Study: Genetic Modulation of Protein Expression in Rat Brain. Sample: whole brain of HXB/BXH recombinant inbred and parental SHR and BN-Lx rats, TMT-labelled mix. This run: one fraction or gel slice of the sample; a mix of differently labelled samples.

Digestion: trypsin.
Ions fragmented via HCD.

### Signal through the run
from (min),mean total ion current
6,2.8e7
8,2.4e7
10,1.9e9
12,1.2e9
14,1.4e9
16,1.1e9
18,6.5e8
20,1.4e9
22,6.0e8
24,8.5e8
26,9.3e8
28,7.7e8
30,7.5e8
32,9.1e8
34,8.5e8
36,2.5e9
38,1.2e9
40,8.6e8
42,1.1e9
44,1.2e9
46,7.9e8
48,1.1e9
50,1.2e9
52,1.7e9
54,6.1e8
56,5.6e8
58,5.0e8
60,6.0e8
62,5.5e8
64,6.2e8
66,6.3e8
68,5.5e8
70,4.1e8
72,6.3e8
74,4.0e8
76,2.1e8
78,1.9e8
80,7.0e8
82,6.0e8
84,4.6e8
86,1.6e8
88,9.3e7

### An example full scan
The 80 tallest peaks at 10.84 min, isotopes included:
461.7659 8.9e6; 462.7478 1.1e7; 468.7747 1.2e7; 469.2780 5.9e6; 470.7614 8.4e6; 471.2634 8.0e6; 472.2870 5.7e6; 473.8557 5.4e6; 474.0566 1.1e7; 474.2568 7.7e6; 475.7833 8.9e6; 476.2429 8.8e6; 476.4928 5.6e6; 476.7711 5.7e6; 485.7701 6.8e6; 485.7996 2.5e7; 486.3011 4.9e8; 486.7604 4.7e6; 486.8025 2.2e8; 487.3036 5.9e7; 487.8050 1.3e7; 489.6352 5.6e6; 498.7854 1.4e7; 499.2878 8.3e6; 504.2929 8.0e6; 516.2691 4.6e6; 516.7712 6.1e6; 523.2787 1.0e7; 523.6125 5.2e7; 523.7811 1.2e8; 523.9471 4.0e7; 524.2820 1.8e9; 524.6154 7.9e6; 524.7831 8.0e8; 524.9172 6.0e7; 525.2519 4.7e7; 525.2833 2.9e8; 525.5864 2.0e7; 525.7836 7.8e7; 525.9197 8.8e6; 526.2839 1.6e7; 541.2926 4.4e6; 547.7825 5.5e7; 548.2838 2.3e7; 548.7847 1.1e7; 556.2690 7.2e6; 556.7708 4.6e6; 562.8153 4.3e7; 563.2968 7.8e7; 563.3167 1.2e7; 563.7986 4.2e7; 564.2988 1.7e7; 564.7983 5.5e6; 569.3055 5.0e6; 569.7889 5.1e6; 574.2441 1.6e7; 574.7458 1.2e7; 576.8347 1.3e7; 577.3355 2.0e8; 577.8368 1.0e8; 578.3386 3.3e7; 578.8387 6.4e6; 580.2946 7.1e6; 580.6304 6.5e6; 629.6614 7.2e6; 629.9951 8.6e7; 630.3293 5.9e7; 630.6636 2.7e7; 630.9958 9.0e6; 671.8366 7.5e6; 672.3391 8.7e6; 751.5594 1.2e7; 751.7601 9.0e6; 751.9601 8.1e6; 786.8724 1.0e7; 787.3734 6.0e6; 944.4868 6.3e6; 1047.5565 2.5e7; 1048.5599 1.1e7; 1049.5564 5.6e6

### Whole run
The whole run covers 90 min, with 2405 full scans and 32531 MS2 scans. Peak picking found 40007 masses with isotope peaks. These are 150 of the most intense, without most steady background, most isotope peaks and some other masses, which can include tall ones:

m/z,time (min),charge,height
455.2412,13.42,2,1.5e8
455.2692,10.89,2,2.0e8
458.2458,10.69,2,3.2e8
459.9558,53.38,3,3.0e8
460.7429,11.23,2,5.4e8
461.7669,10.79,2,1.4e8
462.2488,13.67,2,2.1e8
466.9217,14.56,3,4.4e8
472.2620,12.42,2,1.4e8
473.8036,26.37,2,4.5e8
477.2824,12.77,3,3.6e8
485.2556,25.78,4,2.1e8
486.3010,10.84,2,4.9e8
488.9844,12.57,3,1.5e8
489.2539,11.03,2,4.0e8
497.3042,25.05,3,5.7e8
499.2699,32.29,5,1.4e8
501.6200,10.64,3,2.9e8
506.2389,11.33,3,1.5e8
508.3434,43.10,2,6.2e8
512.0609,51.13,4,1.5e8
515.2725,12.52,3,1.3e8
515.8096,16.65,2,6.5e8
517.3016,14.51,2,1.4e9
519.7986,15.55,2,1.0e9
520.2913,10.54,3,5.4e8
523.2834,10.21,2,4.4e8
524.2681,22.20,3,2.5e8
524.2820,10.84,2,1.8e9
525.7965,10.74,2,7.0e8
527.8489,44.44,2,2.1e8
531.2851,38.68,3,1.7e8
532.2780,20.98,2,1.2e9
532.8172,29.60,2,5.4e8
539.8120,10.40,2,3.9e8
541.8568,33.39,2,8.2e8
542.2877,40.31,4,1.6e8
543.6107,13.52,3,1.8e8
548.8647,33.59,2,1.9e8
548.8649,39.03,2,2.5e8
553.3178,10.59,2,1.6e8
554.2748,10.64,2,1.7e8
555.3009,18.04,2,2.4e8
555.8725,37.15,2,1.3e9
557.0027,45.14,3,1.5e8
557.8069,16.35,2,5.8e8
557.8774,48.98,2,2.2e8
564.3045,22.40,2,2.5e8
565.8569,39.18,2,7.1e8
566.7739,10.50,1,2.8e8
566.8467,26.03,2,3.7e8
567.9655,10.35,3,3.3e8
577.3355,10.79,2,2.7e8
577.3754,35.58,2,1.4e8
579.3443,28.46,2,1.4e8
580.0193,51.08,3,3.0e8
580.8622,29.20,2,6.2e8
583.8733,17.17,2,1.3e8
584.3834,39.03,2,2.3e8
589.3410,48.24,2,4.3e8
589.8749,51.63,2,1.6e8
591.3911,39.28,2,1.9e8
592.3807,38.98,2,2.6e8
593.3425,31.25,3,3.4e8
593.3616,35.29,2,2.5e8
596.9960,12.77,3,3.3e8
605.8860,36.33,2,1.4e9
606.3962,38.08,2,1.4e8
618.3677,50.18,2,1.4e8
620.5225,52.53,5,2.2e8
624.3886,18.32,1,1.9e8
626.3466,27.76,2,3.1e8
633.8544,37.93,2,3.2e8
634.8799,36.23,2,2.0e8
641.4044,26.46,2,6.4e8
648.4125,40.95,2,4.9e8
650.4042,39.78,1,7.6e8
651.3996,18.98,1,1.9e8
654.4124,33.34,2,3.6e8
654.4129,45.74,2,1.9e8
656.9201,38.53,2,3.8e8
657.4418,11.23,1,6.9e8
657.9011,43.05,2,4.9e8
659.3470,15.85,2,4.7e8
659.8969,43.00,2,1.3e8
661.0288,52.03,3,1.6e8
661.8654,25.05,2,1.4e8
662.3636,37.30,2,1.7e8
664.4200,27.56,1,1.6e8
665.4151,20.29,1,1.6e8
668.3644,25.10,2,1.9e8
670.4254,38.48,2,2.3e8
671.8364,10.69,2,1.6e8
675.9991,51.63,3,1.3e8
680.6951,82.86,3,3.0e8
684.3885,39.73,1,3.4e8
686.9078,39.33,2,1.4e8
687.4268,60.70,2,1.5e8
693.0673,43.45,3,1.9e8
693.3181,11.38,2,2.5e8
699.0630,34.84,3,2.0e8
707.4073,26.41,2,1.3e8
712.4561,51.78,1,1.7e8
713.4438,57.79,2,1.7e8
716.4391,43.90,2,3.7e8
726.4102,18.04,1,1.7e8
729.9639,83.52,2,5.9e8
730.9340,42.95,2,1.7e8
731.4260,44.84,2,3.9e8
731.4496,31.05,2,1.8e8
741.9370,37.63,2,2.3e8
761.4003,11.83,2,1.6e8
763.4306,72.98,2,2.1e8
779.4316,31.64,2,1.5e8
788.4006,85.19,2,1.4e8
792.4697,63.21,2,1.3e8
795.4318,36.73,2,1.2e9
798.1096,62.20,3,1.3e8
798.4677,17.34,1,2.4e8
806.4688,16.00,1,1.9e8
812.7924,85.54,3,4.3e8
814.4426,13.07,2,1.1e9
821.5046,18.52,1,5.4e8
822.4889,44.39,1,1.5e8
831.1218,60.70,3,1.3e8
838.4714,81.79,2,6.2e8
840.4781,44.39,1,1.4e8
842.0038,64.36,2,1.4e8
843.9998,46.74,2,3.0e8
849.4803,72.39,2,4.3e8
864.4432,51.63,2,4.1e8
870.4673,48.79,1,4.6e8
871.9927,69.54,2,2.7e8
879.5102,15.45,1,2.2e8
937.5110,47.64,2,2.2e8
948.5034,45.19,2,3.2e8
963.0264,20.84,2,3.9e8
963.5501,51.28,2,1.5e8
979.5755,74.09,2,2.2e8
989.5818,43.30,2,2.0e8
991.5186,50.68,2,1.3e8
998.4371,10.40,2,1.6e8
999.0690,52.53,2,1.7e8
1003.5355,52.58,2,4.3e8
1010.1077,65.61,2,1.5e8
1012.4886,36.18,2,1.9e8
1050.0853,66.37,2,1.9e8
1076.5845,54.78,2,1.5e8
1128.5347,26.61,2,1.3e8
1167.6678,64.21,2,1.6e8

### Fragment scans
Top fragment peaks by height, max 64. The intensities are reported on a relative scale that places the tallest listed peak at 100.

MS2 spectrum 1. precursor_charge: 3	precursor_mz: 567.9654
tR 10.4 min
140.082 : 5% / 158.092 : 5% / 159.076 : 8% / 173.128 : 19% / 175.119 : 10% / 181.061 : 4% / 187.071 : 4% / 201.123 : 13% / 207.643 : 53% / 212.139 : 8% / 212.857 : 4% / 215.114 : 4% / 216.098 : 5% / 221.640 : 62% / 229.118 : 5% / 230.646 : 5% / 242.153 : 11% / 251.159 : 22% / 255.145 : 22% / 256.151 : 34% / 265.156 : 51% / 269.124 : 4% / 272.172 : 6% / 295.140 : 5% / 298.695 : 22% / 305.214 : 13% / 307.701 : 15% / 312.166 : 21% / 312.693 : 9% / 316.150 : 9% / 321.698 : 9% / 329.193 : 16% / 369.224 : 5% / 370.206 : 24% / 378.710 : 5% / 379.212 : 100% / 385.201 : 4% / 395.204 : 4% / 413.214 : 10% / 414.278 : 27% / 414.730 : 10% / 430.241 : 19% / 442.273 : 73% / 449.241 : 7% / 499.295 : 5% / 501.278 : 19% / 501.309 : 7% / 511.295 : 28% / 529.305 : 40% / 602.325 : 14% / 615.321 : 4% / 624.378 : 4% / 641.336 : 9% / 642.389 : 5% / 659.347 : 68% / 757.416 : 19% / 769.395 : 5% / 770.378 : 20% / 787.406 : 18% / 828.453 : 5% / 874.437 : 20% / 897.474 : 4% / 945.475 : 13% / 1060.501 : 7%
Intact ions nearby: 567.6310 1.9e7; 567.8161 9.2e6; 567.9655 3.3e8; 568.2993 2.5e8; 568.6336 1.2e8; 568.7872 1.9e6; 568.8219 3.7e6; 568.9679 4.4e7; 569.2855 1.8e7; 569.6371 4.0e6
Interpreted peaks: 175.119 = y1, 272.172 = y2, 329.193 = y3, 430.241 = y4, 501.278 = y5, 602.325 = y6, 659.347 = y7, 787.406 = y8, 874.437 = y9, 945.475 = y10, 1060.501 = y11, 442.273 = b1, 221.640 = b1++, 529.305 = b2, 265.156 = b2++, 642.389 = b3, 321.698 = b3++, 757.416 = b4, 379.212 = b4++, 828.453 = b5, 414.730 = b5++, 158.092 = y1-NH3, 255.145 = y2-NH3, 312.166 = y3-NH3, 413.214 = y4-NH3, 641.336 = y7-H2O, 769.395 = y8-H2O, 770.378 = y8-NH3, 385.201 = y8-H2O++, 511.295 = b2-H2O, 256.151 = b2-H2O++, 624.378 = b3-H2O, 312.693 = b3-H2O++, 370.206 = b4-H2O++, 897.474 = b6-H2O, 449.241 = b6-H2O++, 414.278 = a1, 501.309 = a2, 159.076 = int. AS, 173.128 = int. SL-CO, 187.071 = int. DA, 201.123 = int. SL, 216.098 = int. SQ, 229.118 = int. LD, 316.150 = int. SLD, 305.214 = whole tag
First choice: [+304.2071]-HSLDASQGTATGPR, probability 99%

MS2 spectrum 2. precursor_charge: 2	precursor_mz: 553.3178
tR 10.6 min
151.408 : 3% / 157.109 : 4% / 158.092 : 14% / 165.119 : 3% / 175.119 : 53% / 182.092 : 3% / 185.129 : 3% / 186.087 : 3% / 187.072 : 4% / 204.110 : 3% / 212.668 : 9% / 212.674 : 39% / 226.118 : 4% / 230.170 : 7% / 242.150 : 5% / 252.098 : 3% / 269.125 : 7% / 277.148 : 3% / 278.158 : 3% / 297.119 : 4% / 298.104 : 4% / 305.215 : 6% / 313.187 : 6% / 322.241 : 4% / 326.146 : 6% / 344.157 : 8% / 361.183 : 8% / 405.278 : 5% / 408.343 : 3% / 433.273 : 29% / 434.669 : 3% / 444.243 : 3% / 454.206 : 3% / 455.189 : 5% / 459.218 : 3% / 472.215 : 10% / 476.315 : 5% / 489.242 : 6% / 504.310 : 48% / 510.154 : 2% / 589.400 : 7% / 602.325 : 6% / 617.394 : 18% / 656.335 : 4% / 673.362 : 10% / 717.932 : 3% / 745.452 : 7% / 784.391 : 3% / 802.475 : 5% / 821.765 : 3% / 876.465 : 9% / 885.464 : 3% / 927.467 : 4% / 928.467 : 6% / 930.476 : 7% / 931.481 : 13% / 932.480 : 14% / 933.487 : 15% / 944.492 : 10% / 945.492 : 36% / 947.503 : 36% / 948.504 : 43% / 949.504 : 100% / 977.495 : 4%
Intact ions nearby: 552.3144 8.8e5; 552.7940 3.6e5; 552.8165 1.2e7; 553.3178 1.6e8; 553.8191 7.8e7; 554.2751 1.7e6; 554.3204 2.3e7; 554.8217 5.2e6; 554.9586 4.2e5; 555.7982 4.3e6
Interpreted peaks: 175.119 = y1, 361.183 = y3, 489.242 = y4, 602.325 = y5, 673.362 = y6, 433.273 = b1, 504.310 = b2, 617.394 = b3, 745.452 = b4, 802.475 = b5, 157.109 = y1-H2O, 158.092 = y1-NH3, 344.157 = y3-NH3, 472.215 = y4-NH3, 656.335 = y6-NH3, 405.278 = a1, 476.315 = a2, 589.400 = a3, 313.187 = int. ALQ, 305.215 = whole tag
First choice: [+304.2071]-QALQGER, probability 99%

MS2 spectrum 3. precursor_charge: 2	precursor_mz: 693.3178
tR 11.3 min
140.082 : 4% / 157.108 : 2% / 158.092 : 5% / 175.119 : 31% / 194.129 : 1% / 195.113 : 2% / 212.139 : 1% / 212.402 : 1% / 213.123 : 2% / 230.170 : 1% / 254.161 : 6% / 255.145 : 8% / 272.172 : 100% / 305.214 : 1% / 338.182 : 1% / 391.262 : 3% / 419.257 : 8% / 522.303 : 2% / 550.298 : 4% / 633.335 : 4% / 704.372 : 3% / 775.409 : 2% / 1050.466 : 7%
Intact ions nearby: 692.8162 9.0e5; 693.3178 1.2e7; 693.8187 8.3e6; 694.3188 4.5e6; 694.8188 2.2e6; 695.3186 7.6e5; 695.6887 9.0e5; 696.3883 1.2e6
Interpreted peaks: 175.119 = y1, 272.172 = y2, 419.257 = b1, 550.298 = b2, 157.108 = y1-H2O, 158.092 = y1-NH3, 254.161 = y2-H2O, 255.145 = y2-NH3, 633.335 = b3-CH4SO, 704.372 = b4-CH4SO, 775.409 = b5-CH4SO, 1050.466 = b7-CH4SO, 391.262 = a1, 522.303 = a2, 305.214 = whole tag
First choice: [+304.2071]-NMM[+15.9949]AAC[+57.0215]DPR, probability 98%

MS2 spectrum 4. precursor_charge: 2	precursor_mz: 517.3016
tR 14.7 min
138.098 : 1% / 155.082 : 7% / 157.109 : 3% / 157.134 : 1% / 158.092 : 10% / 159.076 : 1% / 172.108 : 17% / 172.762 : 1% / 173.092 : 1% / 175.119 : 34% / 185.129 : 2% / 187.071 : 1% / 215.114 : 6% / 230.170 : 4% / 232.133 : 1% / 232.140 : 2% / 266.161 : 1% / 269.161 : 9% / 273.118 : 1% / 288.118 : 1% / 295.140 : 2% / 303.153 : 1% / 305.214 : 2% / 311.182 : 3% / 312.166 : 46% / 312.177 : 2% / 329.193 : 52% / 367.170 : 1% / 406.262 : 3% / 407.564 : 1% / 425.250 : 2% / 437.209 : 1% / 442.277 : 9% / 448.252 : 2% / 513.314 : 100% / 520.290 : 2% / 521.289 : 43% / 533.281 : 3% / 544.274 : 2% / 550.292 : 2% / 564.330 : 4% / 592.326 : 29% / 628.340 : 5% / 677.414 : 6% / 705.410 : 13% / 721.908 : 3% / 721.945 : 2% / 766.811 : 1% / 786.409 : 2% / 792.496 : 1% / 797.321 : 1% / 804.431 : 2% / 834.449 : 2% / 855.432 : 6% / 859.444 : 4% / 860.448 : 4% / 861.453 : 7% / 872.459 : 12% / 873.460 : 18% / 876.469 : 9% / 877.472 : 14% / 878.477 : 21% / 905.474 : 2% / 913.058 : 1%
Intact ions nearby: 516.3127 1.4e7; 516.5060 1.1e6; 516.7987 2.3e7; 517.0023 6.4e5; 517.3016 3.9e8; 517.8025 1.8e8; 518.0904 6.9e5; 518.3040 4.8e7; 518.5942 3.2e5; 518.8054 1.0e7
Interpreted peaks: 175.119 = y1, 232.140 = y2, 329.193 = y3, 442.277 = y4, 513.314 = y5, 628.340 = y6, 406.262 = b1, 521.289 = b2, 592.326 = b3, 705.410 = b4, 157.109 = y1-H2O, 158.092 = y1-NH3, 215.114 = y2-NH3, 311.182 = y3-H2O, 312.166 = y3-NH3, 425.250 = y4-NH3, 564.330 = a3, 677.414 = a4, 155.082 = int. PG, 157.134 = int. AI-CO, 159.076 = int. DA-CO, 185.129 = int. AI, 187.071 = int. DA, 305.214 = whole tag
First choice: [+304.2071]-TDAIPGR, probability 98%

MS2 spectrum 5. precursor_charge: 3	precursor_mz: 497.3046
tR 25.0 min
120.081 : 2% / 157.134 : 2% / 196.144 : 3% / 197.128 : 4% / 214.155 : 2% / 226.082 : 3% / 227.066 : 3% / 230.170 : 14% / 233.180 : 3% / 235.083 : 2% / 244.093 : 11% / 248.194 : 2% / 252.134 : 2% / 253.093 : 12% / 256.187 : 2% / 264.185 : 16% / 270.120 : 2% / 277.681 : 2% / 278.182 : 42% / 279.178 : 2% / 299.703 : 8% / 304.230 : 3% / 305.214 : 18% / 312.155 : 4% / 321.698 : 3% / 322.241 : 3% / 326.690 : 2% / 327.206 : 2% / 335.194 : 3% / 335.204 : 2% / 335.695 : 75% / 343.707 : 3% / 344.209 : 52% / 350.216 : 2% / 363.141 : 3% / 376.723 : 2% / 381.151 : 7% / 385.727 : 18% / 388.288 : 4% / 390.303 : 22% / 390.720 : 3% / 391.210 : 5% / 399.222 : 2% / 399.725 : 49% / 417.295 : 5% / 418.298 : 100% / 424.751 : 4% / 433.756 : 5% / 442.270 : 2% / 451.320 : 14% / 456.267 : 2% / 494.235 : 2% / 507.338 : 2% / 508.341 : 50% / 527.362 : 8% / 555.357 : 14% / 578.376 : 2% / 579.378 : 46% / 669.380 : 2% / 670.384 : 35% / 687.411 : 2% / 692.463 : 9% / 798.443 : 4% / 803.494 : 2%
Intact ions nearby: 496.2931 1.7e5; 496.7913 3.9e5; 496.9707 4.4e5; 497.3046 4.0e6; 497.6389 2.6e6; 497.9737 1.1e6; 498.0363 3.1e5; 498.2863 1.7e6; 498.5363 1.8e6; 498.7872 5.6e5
Interpreted peaks: 451.320 = y1, 508.341 = y2, 579.378 = y3, 692.463 = y4, 418.298 = b1, 555.357 = b2, 278.182 = b2++, 670.384 = b3, 335.695 = b3++, 798.443 = b4, 399.725 = b4++, 456.267 = b5++, 803.494 = y5-NH3, 326.690 = b3-H2O++, 390.720 = b4-H2O++, 391.210 = b4-NH3++, 390.303 = a1, 527.362 = a2, 244.093 = int. DQ, 253.093 = int. HD, 381.151 = int. HDQ, 494.235 = int. HDQL, 305.214 = whole tag
First choice: [+304.2071]-LHDQLAGK[+304.2071], probability 99%

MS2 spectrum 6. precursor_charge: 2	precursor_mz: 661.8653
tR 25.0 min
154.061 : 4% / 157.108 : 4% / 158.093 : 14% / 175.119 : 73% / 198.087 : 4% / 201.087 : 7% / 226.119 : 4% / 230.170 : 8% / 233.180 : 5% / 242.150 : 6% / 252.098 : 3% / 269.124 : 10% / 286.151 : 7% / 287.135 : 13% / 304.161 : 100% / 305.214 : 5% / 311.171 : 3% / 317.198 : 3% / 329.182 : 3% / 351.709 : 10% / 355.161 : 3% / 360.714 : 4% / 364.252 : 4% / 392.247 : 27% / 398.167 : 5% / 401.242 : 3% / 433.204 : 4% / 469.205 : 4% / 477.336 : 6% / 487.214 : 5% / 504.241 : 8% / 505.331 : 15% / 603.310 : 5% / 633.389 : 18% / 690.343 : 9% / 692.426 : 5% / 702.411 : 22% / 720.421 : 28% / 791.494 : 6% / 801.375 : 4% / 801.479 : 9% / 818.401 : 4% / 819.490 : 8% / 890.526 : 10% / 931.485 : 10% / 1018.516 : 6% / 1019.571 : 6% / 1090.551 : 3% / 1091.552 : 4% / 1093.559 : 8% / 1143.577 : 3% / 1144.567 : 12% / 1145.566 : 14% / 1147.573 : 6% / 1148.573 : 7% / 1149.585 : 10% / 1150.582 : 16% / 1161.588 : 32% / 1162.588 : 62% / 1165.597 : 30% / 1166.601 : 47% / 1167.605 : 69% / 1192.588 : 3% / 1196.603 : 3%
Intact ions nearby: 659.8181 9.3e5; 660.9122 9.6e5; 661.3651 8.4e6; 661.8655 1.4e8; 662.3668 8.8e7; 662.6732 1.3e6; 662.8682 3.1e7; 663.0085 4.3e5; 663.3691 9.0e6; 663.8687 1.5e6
Interpreted peaks: 175.119 = y1, 304.161 = y2, 433.204 = y3, 504.241 = y4, 603.310 = y5, 690.343 = y6, 818.401 = y7, 931.485 = y8, 392.247 = b1, 505.331 = b2, 633.389 = b3, 720.421 = b4, 819.490 = b5, 890.526 = b6, 1019.571 = b7, 157.108 = y1-H2O, 158.093 = y1-NH3, 286.151 = y2-H2O, 287.135 = y2-NH3, 487.214 = y4-NH3, 801.375 = y7-NH3, 702.411 = b4-H2O, 801.479 = b5-H2O, 364.252 = a1, 477.336 = a2, 692.426 = a4, 791.494 = a5, 201.087 = int. AE, 242.150 = int. LQ, 311.171 = int. LQS-H2O, 329.182 = int. LQS, 305.214 = whole tag
First choice: [+304.2071]-SLQSVAEER, probability 99%

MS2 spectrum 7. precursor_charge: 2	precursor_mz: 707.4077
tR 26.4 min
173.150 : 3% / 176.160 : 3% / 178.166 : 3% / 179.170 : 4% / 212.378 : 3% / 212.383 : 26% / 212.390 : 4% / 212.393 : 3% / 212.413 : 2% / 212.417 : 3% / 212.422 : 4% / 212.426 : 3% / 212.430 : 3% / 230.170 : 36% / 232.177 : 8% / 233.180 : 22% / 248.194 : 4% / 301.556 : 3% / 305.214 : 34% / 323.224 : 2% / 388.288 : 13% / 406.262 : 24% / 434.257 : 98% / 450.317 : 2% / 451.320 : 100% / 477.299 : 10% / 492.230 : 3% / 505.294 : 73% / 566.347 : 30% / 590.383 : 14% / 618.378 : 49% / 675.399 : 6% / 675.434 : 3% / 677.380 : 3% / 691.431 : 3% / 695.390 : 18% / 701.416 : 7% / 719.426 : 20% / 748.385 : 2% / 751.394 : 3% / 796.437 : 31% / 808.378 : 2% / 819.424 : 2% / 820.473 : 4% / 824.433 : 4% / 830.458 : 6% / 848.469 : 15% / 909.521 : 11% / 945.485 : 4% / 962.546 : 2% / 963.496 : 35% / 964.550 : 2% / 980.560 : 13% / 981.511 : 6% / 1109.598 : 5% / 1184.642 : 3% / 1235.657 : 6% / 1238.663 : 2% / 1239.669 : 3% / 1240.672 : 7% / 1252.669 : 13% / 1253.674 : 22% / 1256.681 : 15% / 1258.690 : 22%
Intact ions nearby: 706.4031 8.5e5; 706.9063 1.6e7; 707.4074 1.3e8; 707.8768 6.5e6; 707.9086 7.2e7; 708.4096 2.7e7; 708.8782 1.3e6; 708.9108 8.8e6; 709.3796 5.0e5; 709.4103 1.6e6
Interpreted peaks: 451.320 = y1, 566.347 = y2, 695.390 = y3, 796.437 = y4, 909.521 = y5, 980.560 = y6, 434.257 = b1, 505.294 = b2, 618.378 = b3, 719.426 = b4, 848.469 = b5, 963.496 = b6, 677.380 = y3-H2O, 962.546 = y6-H2O, 701.416 = b4-H2O, 830.458 = b5-H2O, 945.485 = b6-H2O, 406.262 = a1, 477.299 = a2, 590.383 = a3, 691.431 = a4, 820.473 = a5, 305.214 = whole tag
First choice: [+304.2071]-EALTEDK[+304.2071], probability 99%

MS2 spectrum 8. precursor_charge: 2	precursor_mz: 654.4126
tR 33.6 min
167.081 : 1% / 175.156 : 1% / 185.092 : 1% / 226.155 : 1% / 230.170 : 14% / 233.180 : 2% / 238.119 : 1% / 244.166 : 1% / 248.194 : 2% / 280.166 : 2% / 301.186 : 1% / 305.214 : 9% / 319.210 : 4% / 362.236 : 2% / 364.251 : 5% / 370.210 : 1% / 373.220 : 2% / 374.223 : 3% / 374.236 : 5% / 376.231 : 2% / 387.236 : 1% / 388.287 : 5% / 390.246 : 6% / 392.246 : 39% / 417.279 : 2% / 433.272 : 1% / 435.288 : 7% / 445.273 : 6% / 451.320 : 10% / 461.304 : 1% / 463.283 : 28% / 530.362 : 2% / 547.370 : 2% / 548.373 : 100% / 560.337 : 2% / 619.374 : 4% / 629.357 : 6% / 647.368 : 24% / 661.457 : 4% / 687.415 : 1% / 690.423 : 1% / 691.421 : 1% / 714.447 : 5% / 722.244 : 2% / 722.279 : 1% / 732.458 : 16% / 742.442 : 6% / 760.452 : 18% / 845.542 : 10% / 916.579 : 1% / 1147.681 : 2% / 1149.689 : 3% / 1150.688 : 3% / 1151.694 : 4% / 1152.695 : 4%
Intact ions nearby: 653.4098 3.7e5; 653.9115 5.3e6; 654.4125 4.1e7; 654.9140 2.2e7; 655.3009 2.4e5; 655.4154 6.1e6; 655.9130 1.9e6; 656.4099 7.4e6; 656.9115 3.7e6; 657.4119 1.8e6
Interpreted peaks: 451.320 = y1, 548.373 = y2, 661.457 = y3, 845.542 = y5, 916.579 = y6, 392.246 = b1, 463.283 = b2, 560.337 = b3, 647.368 = b4, 760.452 = b5, 530.362 = y2-H2O, 445.273 = b2-H2O, 629.357 = b4-H2O, 742.442 = b5-H2O, 364.251 = a1, 435.288 = a2, 619.374 = a4, 732.458 = a5, 167.081 = int. PS-H2O, 185.092 = int. PS, 305.214 = whole tag
First choice: [+304.2071]-SAPSIPK[+304.2071], probability 99%

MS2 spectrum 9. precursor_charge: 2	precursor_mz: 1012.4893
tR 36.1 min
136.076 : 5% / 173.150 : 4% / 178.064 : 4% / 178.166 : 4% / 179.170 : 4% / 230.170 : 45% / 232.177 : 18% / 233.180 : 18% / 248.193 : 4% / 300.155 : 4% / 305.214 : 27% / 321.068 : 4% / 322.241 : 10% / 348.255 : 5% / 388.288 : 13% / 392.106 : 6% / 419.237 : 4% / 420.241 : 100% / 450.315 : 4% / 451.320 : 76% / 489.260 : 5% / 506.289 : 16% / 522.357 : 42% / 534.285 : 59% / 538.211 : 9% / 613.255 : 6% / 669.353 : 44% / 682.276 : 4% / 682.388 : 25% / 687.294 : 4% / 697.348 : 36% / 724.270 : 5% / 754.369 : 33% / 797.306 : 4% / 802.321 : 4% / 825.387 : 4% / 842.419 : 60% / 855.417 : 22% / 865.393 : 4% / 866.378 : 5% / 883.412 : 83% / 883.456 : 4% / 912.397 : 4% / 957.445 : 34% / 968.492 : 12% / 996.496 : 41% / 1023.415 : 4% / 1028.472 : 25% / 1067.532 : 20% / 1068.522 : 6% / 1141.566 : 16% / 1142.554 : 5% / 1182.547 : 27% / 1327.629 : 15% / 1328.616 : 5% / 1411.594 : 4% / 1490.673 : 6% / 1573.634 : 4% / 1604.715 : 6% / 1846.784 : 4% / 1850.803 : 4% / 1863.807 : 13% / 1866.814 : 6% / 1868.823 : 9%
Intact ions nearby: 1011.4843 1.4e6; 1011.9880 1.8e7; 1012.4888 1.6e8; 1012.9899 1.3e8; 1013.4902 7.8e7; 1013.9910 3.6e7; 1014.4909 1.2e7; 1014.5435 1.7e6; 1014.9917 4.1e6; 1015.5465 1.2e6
Interpreted peaks: 451.320 = y1, 522.357 = y2, 682.388 = y3, 842.419 = y4, 957.445 = y5, 1141.566 = y7, 1327.629 = y9, 420.241 = b1, 534.285 = b2, 697.348 = b3, 754.369 = b4, 883.412 = b5, 996.496 = b6, 1067.532 = b7, 825.387 = y4-NH3, 865.393 = b5-H2O, 866.378 = b5-NH3, 506.289 = a2, 669.353 = a3, 855.417 = a5, 300.155 = int. GEL, 321.068 = int. C[+57.0215]C[+57.0215], 392.106 = int. C[+57.0215]C[+57.0215]A, 136.076 = imm(Y), 305.214 = whole tag
First choice: [+304.2071]-DNYGELADC[+57.0215]C[+57.0215]AK[+304.2071], probability 99%

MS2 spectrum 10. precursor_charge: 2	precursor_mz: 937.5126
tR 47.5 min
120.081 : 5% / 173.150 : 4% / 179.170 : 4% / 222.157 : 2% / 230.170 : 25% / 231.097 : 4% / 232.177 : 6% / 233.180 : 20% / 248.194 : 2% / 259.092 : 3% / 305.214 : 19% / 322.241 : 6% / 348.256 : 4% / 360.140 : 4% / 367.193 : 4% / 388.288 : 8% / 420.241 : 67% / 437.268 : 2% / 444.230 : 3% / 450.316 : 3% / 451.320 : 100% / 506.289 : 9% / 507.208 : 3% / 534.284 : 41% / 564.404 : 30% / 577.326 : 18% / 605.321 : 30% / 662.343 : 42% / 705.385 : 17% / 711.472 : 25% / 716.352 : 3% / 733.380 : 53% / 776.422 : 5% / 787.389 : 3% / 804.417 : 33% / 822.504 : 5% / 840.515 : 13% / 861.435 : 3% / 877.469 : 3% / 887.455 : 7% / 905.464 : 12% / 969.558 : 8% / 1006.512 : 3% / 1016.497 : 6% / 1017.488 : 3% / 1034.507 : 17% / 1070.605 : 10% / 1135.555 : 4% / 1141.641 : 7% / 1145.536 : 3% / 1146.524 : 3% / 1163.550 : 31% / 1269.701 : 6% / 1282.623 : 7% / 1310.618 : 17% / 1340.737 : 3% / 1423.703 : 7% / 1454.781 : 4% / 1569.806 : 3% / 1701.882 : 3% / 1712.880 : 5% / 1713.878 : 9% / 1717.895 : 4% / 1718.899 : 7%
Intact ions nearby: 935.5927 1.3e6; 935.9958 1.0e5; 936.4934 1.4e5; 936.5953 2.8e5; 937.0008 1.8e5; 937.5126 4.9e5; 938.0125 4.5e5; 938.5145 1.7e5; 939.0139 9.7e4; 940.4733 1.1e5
Interpreted peaks: 451.320 = y1, 564.404 = y2, 711.472 = y3, 840.515 = y4, 969.558 = y5, 1070.605 = y6, 1141.641 = y7, 1269.701 = y9, 1340.737 = y10, 1454.781 = y11, 420.241 = b1, 534.284 = b2, 605.321 = b3, 662.343 = b4, 733.380 = b5, 804.417 = b6, 905.464 = b7, 1034.507 = b8, 1163.550 = b9, 1310.618 = b10, 1423.703 = b11, 822.504 = y4-H2O, 716.352 = b5-NH3, 787.389 = b6-NH3, 887.455 = b7-H2O, 1016.497 = b8-H2O, 1017.488 = b8-NH3, 1145.536 = b9-H2O, 1146.524 = b9-NH3, 506.289 = a2, 577.326 = a3, 705.385 = a5, 776.422 = a6, 877.469 = a7, 1006.512 = a8, 1135.555 = a9, 1282.623 = a10, 231.097 = int. TE, 259.092 = int. EE, 360.140 = int. TEE, 507.208 = int. TEEF, 120.081 = imm(F), 305.214 = whole tag
First choice: [+304.2071]-DNAGAATEEFIK[+304.2071], probability 99%

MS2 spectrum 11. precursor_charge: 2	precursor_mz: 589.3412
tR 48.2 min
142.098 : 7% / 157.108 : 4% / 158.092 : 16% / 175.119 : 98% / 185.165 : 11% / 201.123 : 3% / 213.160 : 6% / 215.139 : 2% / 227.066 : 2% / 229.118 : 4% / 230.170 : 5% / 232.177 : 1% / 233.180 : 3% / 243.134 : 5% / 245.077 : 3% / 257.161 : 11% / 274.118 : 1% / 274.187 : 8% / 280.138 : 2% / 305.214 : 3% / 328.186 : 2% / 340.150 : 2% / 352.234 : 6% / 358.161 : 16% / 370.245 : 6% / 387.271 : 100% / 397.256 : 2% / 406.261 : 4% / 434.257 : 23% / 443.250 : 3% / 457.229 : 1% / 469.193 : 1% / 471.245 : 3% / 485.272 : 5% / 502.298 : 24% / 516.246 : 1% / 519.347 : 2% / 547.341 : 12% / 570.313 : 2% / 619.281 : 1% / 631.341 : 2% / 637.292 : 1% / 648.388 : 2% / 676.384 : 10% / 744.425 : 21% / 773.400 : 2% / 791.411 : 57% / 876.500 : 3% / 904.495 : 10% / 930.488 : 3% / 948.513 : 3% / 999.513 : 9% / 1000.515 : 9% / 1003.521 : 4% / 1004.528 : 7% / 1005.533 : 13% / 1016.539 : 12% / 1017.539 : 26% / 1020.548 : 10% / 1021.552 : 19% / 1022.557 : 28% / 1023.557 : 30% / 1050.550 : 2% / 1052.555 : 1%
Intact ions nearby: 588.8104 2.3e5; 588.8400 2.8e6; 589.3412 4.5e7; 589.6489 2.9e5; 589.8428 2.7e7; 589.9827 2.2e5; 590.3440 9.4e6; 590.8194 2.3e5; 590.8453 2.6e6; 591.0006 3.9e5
Interpreted peaks: 175.119 = y1, 274.187 = y2, 387.271 = y3, 502.298 = y4, 631.341 = y5, 744.425 = y6, 434.257 = b1, 547.341 = b2, 676.384 = b3, 791.411 = b4, 904.495 = b5, 157.108 = y1-H2O, 158.092 = y1-NH3, 257.161 = y2-NH3, 370.245 = y3-NH3, 485.272 = y4-NH3, 773.400 = b4-H2O, 406.261 = a1, 519.347 = a2, 648.388 = a3, 876.500 = a5, 185.165 = int. LV-CO, 201.123 = int. DL-CO, 213.160 = int. LV, 215.139 = int. LE-CO, 227.066 = int. ED-H2O, 229.118 = int. DL, 243.134 = int. LE, 245.077 = int. ED, 328.186 = int. DLV, 340.150 = int. LED-H2O, 358.161 = int. LED, 457.229 = int. EDLV, 471.245 = int. LEDL, 305.214 = whole tag
First choice: [+304.2071]-ELEDLVR, probability 99%

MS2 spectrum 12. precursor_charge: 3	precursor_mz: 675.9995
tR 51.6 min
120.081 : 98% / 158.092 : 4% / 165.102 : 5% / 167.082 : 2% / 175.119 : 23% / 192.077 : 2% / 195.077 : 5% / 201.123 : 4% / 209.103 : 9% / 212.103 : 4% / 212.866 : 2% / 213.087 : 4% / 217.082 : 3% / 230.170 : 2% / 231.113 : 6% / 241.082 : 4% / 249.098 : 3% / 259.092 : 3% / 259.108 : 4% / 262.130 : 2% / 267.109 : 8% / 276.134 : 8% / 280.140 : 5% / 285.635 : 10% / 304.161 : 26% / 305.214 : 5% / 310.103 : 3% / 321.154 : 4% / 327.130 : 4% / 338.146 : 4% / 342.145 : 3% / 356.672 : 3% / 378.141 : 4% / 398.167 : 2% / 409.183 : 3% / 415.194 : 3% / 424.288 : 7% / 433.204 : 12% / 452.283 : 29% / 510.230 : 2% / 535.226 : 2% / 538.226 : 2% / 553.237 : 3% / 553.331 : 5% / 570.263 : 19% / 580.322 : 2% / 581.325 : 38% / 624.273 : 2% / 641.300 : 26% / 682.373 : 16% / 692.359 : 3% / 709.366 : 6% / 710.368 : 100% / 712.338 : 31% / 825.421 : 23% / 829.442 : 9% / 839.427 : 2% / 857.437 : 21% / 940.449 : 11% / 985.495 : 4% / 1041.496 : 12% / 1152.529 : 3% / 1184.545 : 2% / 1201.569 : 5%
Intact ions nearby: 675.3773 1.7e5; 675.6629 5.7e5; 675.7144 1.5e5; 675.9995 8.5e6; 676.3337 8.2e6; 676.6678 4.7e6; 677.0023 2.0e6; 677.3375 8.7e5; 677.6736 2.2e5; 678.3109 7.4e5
Interpreted peaks: 175.119 = y1, 304.161 = y2, 433.204 = y3, 570.263 = y4, 285.635 = y4++, 641.300 = y5, 321.154 = y5++, 712.338 = y6, 356.672 = y6++, 825.421 = y7, 940.449 = y8, 1041.496 = y9, 452.283 = b1, 581.325 = b2, 710.368 = b3, 857.437 = b4, 985.495 = b5, 1201.569 = b7, 158.092 = y1-NH3, 415.194 = y3-H2O, 553.237 = y4-NH3, 624.273 = y5-NH3, 1152.529 = y10-NH3, 692.359 = b3-H2O, 839.427 = b4-H2O, 1184.545 = b7-NH3, 424.288 = a1, 553.331 = a2, 682.373 = a3, 829.442 = a4, 209.103 = int. AH, 217.082 = int. TD, 241.082 = int. EE-H2O, 249.098 = int. HE-H2O, 259.092 = int. EE, 267.109 = int. HE, 276.134 = int. FQ, 280.140 = int. AAH, 338.146 = int. AHE, 409.183 = int. AAHE, 120.081 = imm(F), 305.214 = whole tag
First choice: [+304.2071]-FEEFQTDLAAHEER, probability 99%

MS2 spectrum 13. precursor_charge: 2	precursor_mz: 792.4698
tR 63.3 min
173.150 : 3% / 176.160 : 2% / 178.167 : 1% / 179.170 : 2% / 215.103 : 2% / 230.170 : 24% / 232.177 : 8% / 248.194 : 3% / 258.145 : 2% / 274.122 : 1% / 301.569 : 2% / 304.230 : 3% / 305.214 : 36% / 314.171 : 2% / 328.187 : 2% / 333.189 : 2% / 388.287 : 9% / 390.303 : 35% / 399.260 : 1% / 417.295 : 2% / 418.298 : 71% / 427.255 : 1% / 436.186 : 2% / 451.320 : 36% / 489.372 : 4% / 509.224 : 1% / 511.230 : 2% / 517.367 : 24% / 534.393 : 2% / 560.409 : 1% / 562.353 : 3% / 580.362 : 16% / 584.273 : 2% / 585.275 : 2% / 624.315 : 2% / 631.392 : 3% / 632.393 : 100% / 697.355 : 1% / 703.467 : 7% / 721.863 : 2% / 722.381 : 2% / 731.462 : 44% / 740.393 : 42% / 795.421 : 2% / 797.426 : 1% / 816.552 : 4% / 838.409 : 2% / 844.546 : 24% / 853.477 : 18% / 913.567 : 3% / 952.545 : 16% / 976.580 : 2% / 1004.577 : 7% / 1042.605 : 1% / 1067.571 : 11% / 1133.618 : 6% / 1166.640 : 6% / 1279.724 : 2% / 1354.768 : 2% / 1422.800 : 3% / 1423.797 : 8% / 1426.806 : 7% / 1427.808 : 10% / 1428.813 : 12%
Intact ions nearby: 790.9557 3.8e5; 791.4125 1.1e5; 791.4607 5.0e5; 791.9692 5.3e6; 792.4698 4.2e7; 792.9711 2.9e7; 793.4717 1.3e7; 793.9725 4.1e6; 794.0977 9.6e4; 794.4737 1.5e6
Interpreted peaks: 451.320 = y1, 580.362 = y2, 740.393 = y3, 853.477 = y4, 952.545 = y5, 1067.571 = y6, 1166.640 = y7, 418.298 = b1, 517.367 = b2, 632.393 = b3, 731.462 = b4, 844.546 = b5, 1004.577 = b6, 1133.618 = b7, 562.353 = y2-H2O, 722.381 = y3-H2O, 390.303 = a1, 489.372 = a2, 703.467 = a4, 816.552 = a5, 976.580 = a6, 215.103 = int. VD, 274.122 = int. IC[+57.0215], 314.171 = int. VDV, 328.187 = int. DVI, 427.255 = int. VDVI, 305.214 = whole tag
First choice: [+304.2071]-LVDVIC[+57.0215]EK[+304.2071], probability 99%

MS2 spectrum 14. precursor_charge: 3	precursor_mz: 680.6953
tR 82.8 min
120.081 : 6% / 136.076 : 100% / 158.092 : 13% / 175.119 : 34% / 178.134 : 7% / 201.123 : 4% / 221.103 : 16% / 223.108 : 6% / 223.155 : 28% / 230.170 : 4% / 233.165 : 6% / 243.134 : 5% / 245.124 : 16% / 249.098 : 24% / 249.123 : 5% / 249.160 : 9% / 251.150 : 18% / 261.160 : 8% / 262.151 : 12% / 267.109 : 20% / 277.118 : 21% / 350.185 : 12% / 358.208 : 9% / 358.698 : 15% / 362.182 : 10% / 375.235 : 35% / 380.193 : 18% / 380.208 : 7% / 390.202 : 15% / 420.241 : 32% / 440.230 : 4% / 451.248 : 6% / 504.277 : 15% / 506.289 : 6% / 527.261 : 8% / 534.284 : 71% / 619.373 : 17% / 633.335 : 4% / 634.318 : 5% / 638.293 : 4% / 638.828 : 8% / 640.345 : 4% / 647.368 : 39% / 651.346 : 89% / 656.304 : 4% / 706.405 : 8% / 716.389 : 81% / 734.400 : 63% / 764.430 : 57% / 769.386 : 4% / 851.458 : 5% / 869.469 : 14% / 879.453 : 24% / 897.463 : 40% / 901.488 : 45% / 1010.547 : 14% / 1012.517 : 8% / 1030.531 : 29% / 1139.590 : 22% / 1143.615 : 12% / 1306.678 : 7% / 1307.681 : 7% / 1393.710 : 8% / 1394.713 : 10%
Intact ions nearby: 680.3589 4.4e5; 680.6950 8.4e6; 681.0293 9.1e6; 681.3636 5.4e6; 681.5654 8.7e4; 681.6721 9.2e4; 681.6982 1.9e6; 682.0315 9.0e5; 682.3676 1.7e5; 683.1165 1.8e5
Interpreted peaks: 175.119 = y1, 262.151 = y2, 375.235 = y3, 504.277 = y4, 651.346 = y5, 764.430 = y6, 901.488 = y7, 451.248 = y7++, 1030.531 = y8, 1143.615 = y9, 1306.678 = y10, 1393.710 = y11, 420.241 = b1, 534.284 = b2, 647.368 = b3, 734.400 = b4, 897.463 = b5, 1010.547 = b6, 1139.590 = b7, 638.828 = b8++, 158.092 = y1-NH3, 245.124 = y2-NH3, 358.208 = y3-NH3, 633.335 = y5-H2O, 634.318 = y5-NH3, 1012.517 = y8-H2O, 716.389 = b4-H2O, 879.453 = b5-H2O, 506.289 = a2, 619.373 = a3, 706.405 = a4, 869.469 = a5, 201.123 = int. LS, 223.155 = int. HI-CO, 233.165 = int. IF-CO, 243.134 = int. IE, 249.098 = int. EH-H2O, 249.123 = int. FE-CO, 251.150 = int. HI, 261.160 = int. IF, 267.109 = int. EH, 277.118 = int. FE, 362.182 = int. IEH-H2O, 380.193 = int. IEH, 390.202 = int. IFE, 527.261 = int. EHIF, 120.081 = imm(F), 136.076 = imm(Y), 1307.681 = y10 iso1, 1394.713 = y11 iso1
First choice: [+304.2071]-DNLSYIEHIFEISR, probability 99%

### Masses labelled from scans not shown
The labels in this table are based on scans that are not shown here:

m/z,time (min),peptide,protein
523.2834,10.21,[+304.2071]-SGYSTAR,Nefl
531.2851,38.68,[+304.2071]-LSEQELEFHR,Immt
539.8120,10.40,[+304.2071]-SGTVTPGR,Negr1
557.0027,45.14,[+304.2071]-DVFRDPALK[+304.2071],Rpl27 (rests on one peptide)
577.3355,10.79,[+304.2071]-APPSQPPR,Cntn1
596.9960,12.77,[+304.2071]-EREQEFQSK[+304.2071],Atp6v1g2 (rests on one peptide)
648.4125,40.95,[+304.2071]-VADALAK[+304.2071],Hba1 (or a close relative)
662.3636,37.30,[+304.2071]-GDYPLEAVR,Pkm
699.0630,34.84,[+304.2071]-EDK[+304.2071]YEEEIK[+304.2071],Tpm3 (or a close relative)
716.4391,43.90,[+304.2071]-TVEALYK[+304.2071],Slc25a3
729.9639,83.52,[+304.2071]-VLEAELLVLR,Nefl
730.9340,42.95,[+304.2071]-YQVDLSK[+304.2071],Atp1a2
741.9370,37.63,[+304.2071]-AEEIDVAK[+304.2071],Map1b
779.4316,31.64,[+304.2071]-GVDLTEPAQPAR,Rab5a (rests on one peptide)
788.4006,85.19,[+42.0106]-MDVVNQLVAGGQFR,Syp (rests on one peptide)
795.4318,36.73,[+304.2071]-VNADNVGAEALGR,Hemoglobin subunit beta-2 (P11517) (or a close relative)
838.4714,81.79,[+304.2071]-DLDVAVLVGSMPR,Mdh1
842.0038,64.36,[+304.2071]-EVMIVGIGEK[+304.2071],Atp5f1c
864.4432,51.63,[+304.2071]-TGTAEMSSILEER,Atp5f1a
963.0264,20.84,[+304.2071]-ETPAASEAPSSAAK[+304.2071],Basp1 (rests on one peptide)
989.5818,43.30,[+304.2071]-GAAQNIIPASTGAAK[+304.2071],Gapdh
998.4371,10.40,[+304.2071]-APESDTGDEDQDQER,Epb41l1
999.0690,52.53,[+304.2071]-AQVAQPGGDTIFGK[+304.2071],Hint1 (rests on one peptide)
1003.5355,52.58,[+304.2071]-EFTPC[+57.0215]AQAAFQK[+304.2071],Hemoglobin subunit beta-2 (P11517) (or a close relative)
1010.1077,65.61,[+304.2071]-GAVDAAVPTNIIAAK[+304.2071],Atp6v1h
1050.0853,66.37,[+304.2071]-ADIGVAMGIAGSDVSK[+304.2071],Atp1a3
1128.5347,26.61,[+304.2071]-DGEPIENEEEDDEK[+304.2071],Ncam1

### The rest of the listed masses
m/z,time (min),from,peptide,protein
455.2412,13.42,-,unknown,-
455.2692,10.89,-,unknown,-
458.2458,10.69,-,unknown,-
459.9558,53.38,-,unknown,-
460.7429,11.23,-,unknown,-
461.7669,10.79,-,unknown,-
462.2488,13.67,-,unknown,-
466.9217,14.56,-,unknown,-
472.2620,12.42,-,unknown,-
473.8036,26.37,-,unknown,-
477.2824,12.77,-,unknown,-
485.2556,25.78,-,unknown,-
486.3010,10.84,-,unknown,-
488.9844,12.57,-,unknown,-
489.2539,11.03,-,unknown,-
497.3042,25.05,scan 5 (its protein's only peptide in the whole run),[+304.2071]-LHDQLAGK[+304.2071],Pebp1 (rests on one peptide)
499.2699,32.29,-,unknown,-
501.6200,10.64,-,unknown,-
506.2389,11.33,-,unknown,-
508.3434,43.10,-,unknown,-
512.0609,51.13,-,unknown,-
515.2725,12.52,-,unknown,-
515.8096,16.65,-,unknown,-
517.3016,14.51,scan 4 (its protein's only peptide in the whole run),[+304.2071]-TDAIPGR,Mt-co2 (rests on one peptide)
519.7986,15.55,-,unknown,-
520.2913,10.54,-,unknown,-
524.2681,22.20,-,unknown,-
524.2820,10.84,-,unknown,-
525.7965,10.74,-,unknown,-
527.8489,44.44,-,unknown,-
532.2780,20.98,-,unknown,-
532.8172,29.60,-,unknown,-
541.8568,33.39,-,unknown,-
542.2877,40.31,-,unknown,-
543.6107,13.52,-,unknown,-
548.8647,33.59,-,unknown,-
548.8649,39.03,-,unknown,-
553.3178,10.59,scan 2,[+304.2071]-QALQGER,Nefl
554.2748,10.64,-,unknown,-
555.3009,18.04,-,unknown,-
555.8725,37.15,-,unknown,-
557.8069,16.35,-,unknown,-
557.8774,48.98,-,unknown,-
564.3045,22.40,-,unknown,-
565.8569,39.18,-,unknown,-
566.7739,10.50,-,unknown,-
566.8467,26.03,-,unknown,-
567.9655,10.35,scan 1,[+304.2071]-HSLDASQGTATGPR,Pdhx
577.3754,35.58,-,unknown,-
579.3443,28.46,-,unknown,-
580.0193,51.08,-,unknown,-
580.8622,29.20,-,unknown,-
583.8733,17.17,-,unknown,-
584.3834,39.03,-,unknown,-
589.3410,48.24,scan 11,[+304.2071]-ELEDLVR,Sirt2
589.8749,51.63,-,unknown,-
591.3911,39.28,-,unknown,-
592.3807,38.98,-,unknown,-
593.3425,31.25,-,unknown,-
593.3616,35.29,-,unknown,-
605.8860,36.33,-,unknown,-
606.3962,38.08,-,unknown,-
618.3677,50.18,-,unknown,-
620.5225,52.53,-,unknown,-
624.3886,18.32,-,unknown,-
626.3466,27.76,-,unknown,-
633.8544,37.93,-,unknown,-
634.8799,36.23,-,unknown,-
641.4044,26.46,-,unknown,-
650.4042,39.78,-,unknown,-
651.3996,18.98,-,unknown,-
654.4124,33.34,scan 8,[+304.2071]-SAPSIPK[+304.2071],Mdh1
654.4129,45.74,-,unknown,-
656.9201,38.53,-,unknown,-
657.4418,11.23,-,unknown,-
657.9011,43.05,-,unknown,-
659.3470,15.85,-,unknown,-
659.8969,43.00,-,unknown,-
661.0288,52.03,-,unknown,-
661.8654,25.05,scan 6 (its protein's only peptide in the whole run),[+304.2071]-SLQSVAEER,Rpl15 (rests on one peptide)
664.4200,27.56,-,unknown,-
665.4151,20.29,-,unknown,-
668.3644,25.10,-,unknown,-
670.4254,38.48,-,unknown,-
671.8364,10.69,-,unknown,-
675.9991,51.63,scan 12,[+304.2071]-FEEFQTDLAAHEER,Sptan1
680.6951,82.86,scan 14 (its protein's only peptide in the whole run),[+304.2071]-DNLSYIEHIFEISR,Pea15 (rests on one peptide)
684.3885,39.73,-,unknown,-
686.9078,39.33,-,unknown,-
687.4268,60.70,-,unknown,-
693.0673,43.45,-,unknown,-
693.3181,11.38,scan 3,[+304.2071]-NMM[+15.9949]AAC[+57.0215]DPR,Tubb4b (or a close relative)
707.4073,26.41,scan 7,[+304.2071]-EALTEDK[+304.2071],Uba1
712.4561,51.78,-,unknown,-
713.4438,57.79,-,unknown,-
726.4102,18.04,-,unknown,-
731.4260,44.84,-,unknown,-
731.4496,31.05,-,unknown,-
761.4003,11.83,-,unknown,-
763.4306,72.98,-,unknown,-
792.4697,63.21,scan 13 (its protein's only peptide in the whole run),[+304.2071]-LVDVIC[+57.0215]EK[+304.2071],Rab3a (rests on one peptide)
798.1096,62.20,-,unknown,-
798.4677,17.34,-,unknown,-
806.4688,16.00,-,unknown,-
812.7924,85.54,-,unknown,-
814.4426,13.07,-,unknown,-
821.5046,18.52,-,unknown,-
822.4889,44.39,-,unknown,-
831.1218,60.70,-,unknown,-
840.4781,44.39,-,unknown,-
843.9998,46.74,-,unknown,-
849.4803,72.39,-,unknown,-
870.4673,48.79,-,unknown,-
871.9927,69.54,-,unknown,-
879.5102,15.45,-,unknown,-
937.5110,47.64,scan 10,[+304.2071]-DNAGAATEEFIK[+304.2071],Aldoc
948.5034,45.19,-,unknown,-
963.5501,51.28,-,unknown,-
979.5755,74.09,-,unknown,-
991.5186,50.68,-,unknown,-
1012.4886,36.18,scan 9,[+304.2071]-DNYGELADC[+57.0215]C[+57.0215]AK[+304.2071],Alb
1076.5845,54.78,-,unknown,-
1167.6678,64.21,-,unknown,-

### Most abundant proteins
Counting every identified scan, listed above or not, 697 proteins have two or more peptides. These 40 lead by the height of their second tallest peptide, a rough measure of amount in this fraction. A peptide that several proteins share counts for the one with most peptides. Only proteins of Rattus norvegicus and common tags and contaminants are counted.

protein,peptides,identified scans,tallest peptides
"Neurofilament light polypeptide (Nefl, P19527)",10,30,5.9e8 4.4e8 1.6e8
Hemoglobin subunit beta-2 (P11517),2,17,1.2e9 4.3e8
"Malate dehydrogenase, cytoplasmic (Mdh1, O88989)",4,31,6.2e8 3.6e8 2.6e8
"Microtubule-associated protein 1B (Map1b, P15205)",9,22,2.3e8 1.3e8 4.8e7
"Spectrin alpha chain, non-erythrocytic 1 (Sptan1, P16086)",14,40,1.3e8 1.2e8 6.4e7
"Clathrin heavy chain 1 (Cltc, P11442)",17,39,1.2e8 9.9e7 8.3e7
"Solute carrier family 25 member 3 (Slc25a3, P16036)",3,17,3.7e8 9.5e7 9.0e5
"Actin, cytoplasmic 2 (Actg1, P63259) (or a close relative)",10,33,2.0e8 9.4e7 9.1e7
"Contactin-1 (Cntn1, Q63198)",6,14,2.7e8 9.3e7 2.0e7
"Microtubule-associated protein 2 (Map2, P15146)",11,33,8.8e7 8.7e7 8.3e7
"Fructose-bisphosphate aldolase C (Aldoc, P09117)",5,13,2.2e8 8.7e7 5.1e6
"Hexokinase-1 (Hk1, P05708)",9,18,1.2e8 7.6e7 1.3e7
"Dihydropyrimidinase-related protein 2 (Dpysl2, P47942)",4,31,5.3e8 7.0e7 1.3e7
"Neural cell adhesion molecule 1 (Ncam1, P13596)",7,28,1.3e8 6.9e7 1.2e7
"Albumin (Alb, P02770)",14,33,1.9e8 6.7e7 4.1e7
"Dynamin-like GTPase OPA1, mitochondrial (Opa1, Q2TA68)",5,7,6.7e7 6.6e7 1.6e6
"Transitional endoplasmic reticulum ATPase (Vcp, P46462)",5,7,2.7e8 6.0e7 5.6e6
"ATP synthase F(1) complex catalytic subunit beta, mitochondrial (Atp5f1b, P10719)",5,15,9.2e7 5.9e7 4.2e7
"Elongation factor 2 (Eef2, P05197)",8,12,1.1e8 5.5e7 1.1e7
"Tubulin beta-4B chain (Tubb4b, Q6P9T8) (or a close relative)",12,75,2.5e8 5.3e7 3.6e7
"Neurochondrin (Ncdn, O35095)",2,10,5.7e7 5.2e7
"2',3'-cyclic-nucleotide 3'-phosphodiesterase (Cnp, P13233)",6,19,1.6e8 4.8e7 6.5e6
"Spectrin beta chain, non-erythrocytic 2 (Sptbn2, Q9QWN8)",8,14,9.6e7 4.8e7 2.9e7
"Hemoglobin subunit alpha-1/2 (Hba1, P01946)",5,9,4.9e8 4.8e7 3.3e6
"Microtubule-associated protein 1A (Map1a, P34926)",9,14,8.2e7 4.4e7 3.2e7
"14-3-3 protein zeta/delta (Ywhaz, P63102)",5,14,6.1e7 4.4e7 6.5e5
Histone H2B type 1 (Q00715),3,6,2.9e8 4.4e7 4.3e5
"Plectin (Plec, P30427)",14,23,4.3e7 4.1e7 3.6e7
"Heat shock protein HSP 90-beta (Hsp90ab1, P34058)",4,10,5.0e7 4.1e7 9.9e6
"Apolipoprotein E (Apoe, P02650)",4,6,6.0e7 4.1e7 2.0e7
"Sarcoplasmic/endoplasmic reticulum calcium ATPase 2 (Atp2a2, P11507)",6,20,1.3e8 3.7e7 1.4e7
"Serotransferrin (Tf, P12346)",6,14,6.9e7 3.5e7 2.9e7
"Isoaspartyl peptidase/L-asparaginase (Asrgl1, Q8VI04)",2,8,3.6e7 3.5e7
"Glyceraldehyde-3-phosphate dehydrogenase (Gapdh, P04797)",4,21,2.0e8 3.3e7 1.0e7
"Nuclear migration protein nudC (Nudc, Q63525)",3,9,5.5e7 2.8e7 7.5e6
"ADP/ATP translocase 2 (Slc25a5, Q09073)",4,11,7.2e7 2.7e7 2.7e7
"Ras-related protein Rab-1B (Rab1b, P10536)",3,6,7.2e7 2.7e7 8.7e5
"Microtubule-associated protein 6 (Map6, Q63560)",3,8,1.2e8 2.4e7 0
"Myosin-10 (Myh10, Q9JLT0)",9,13,5.7e7 2.3e7 1.7e7
"Major prion protein (Prnp, P13852)",2,6,4.2e7 2.3e7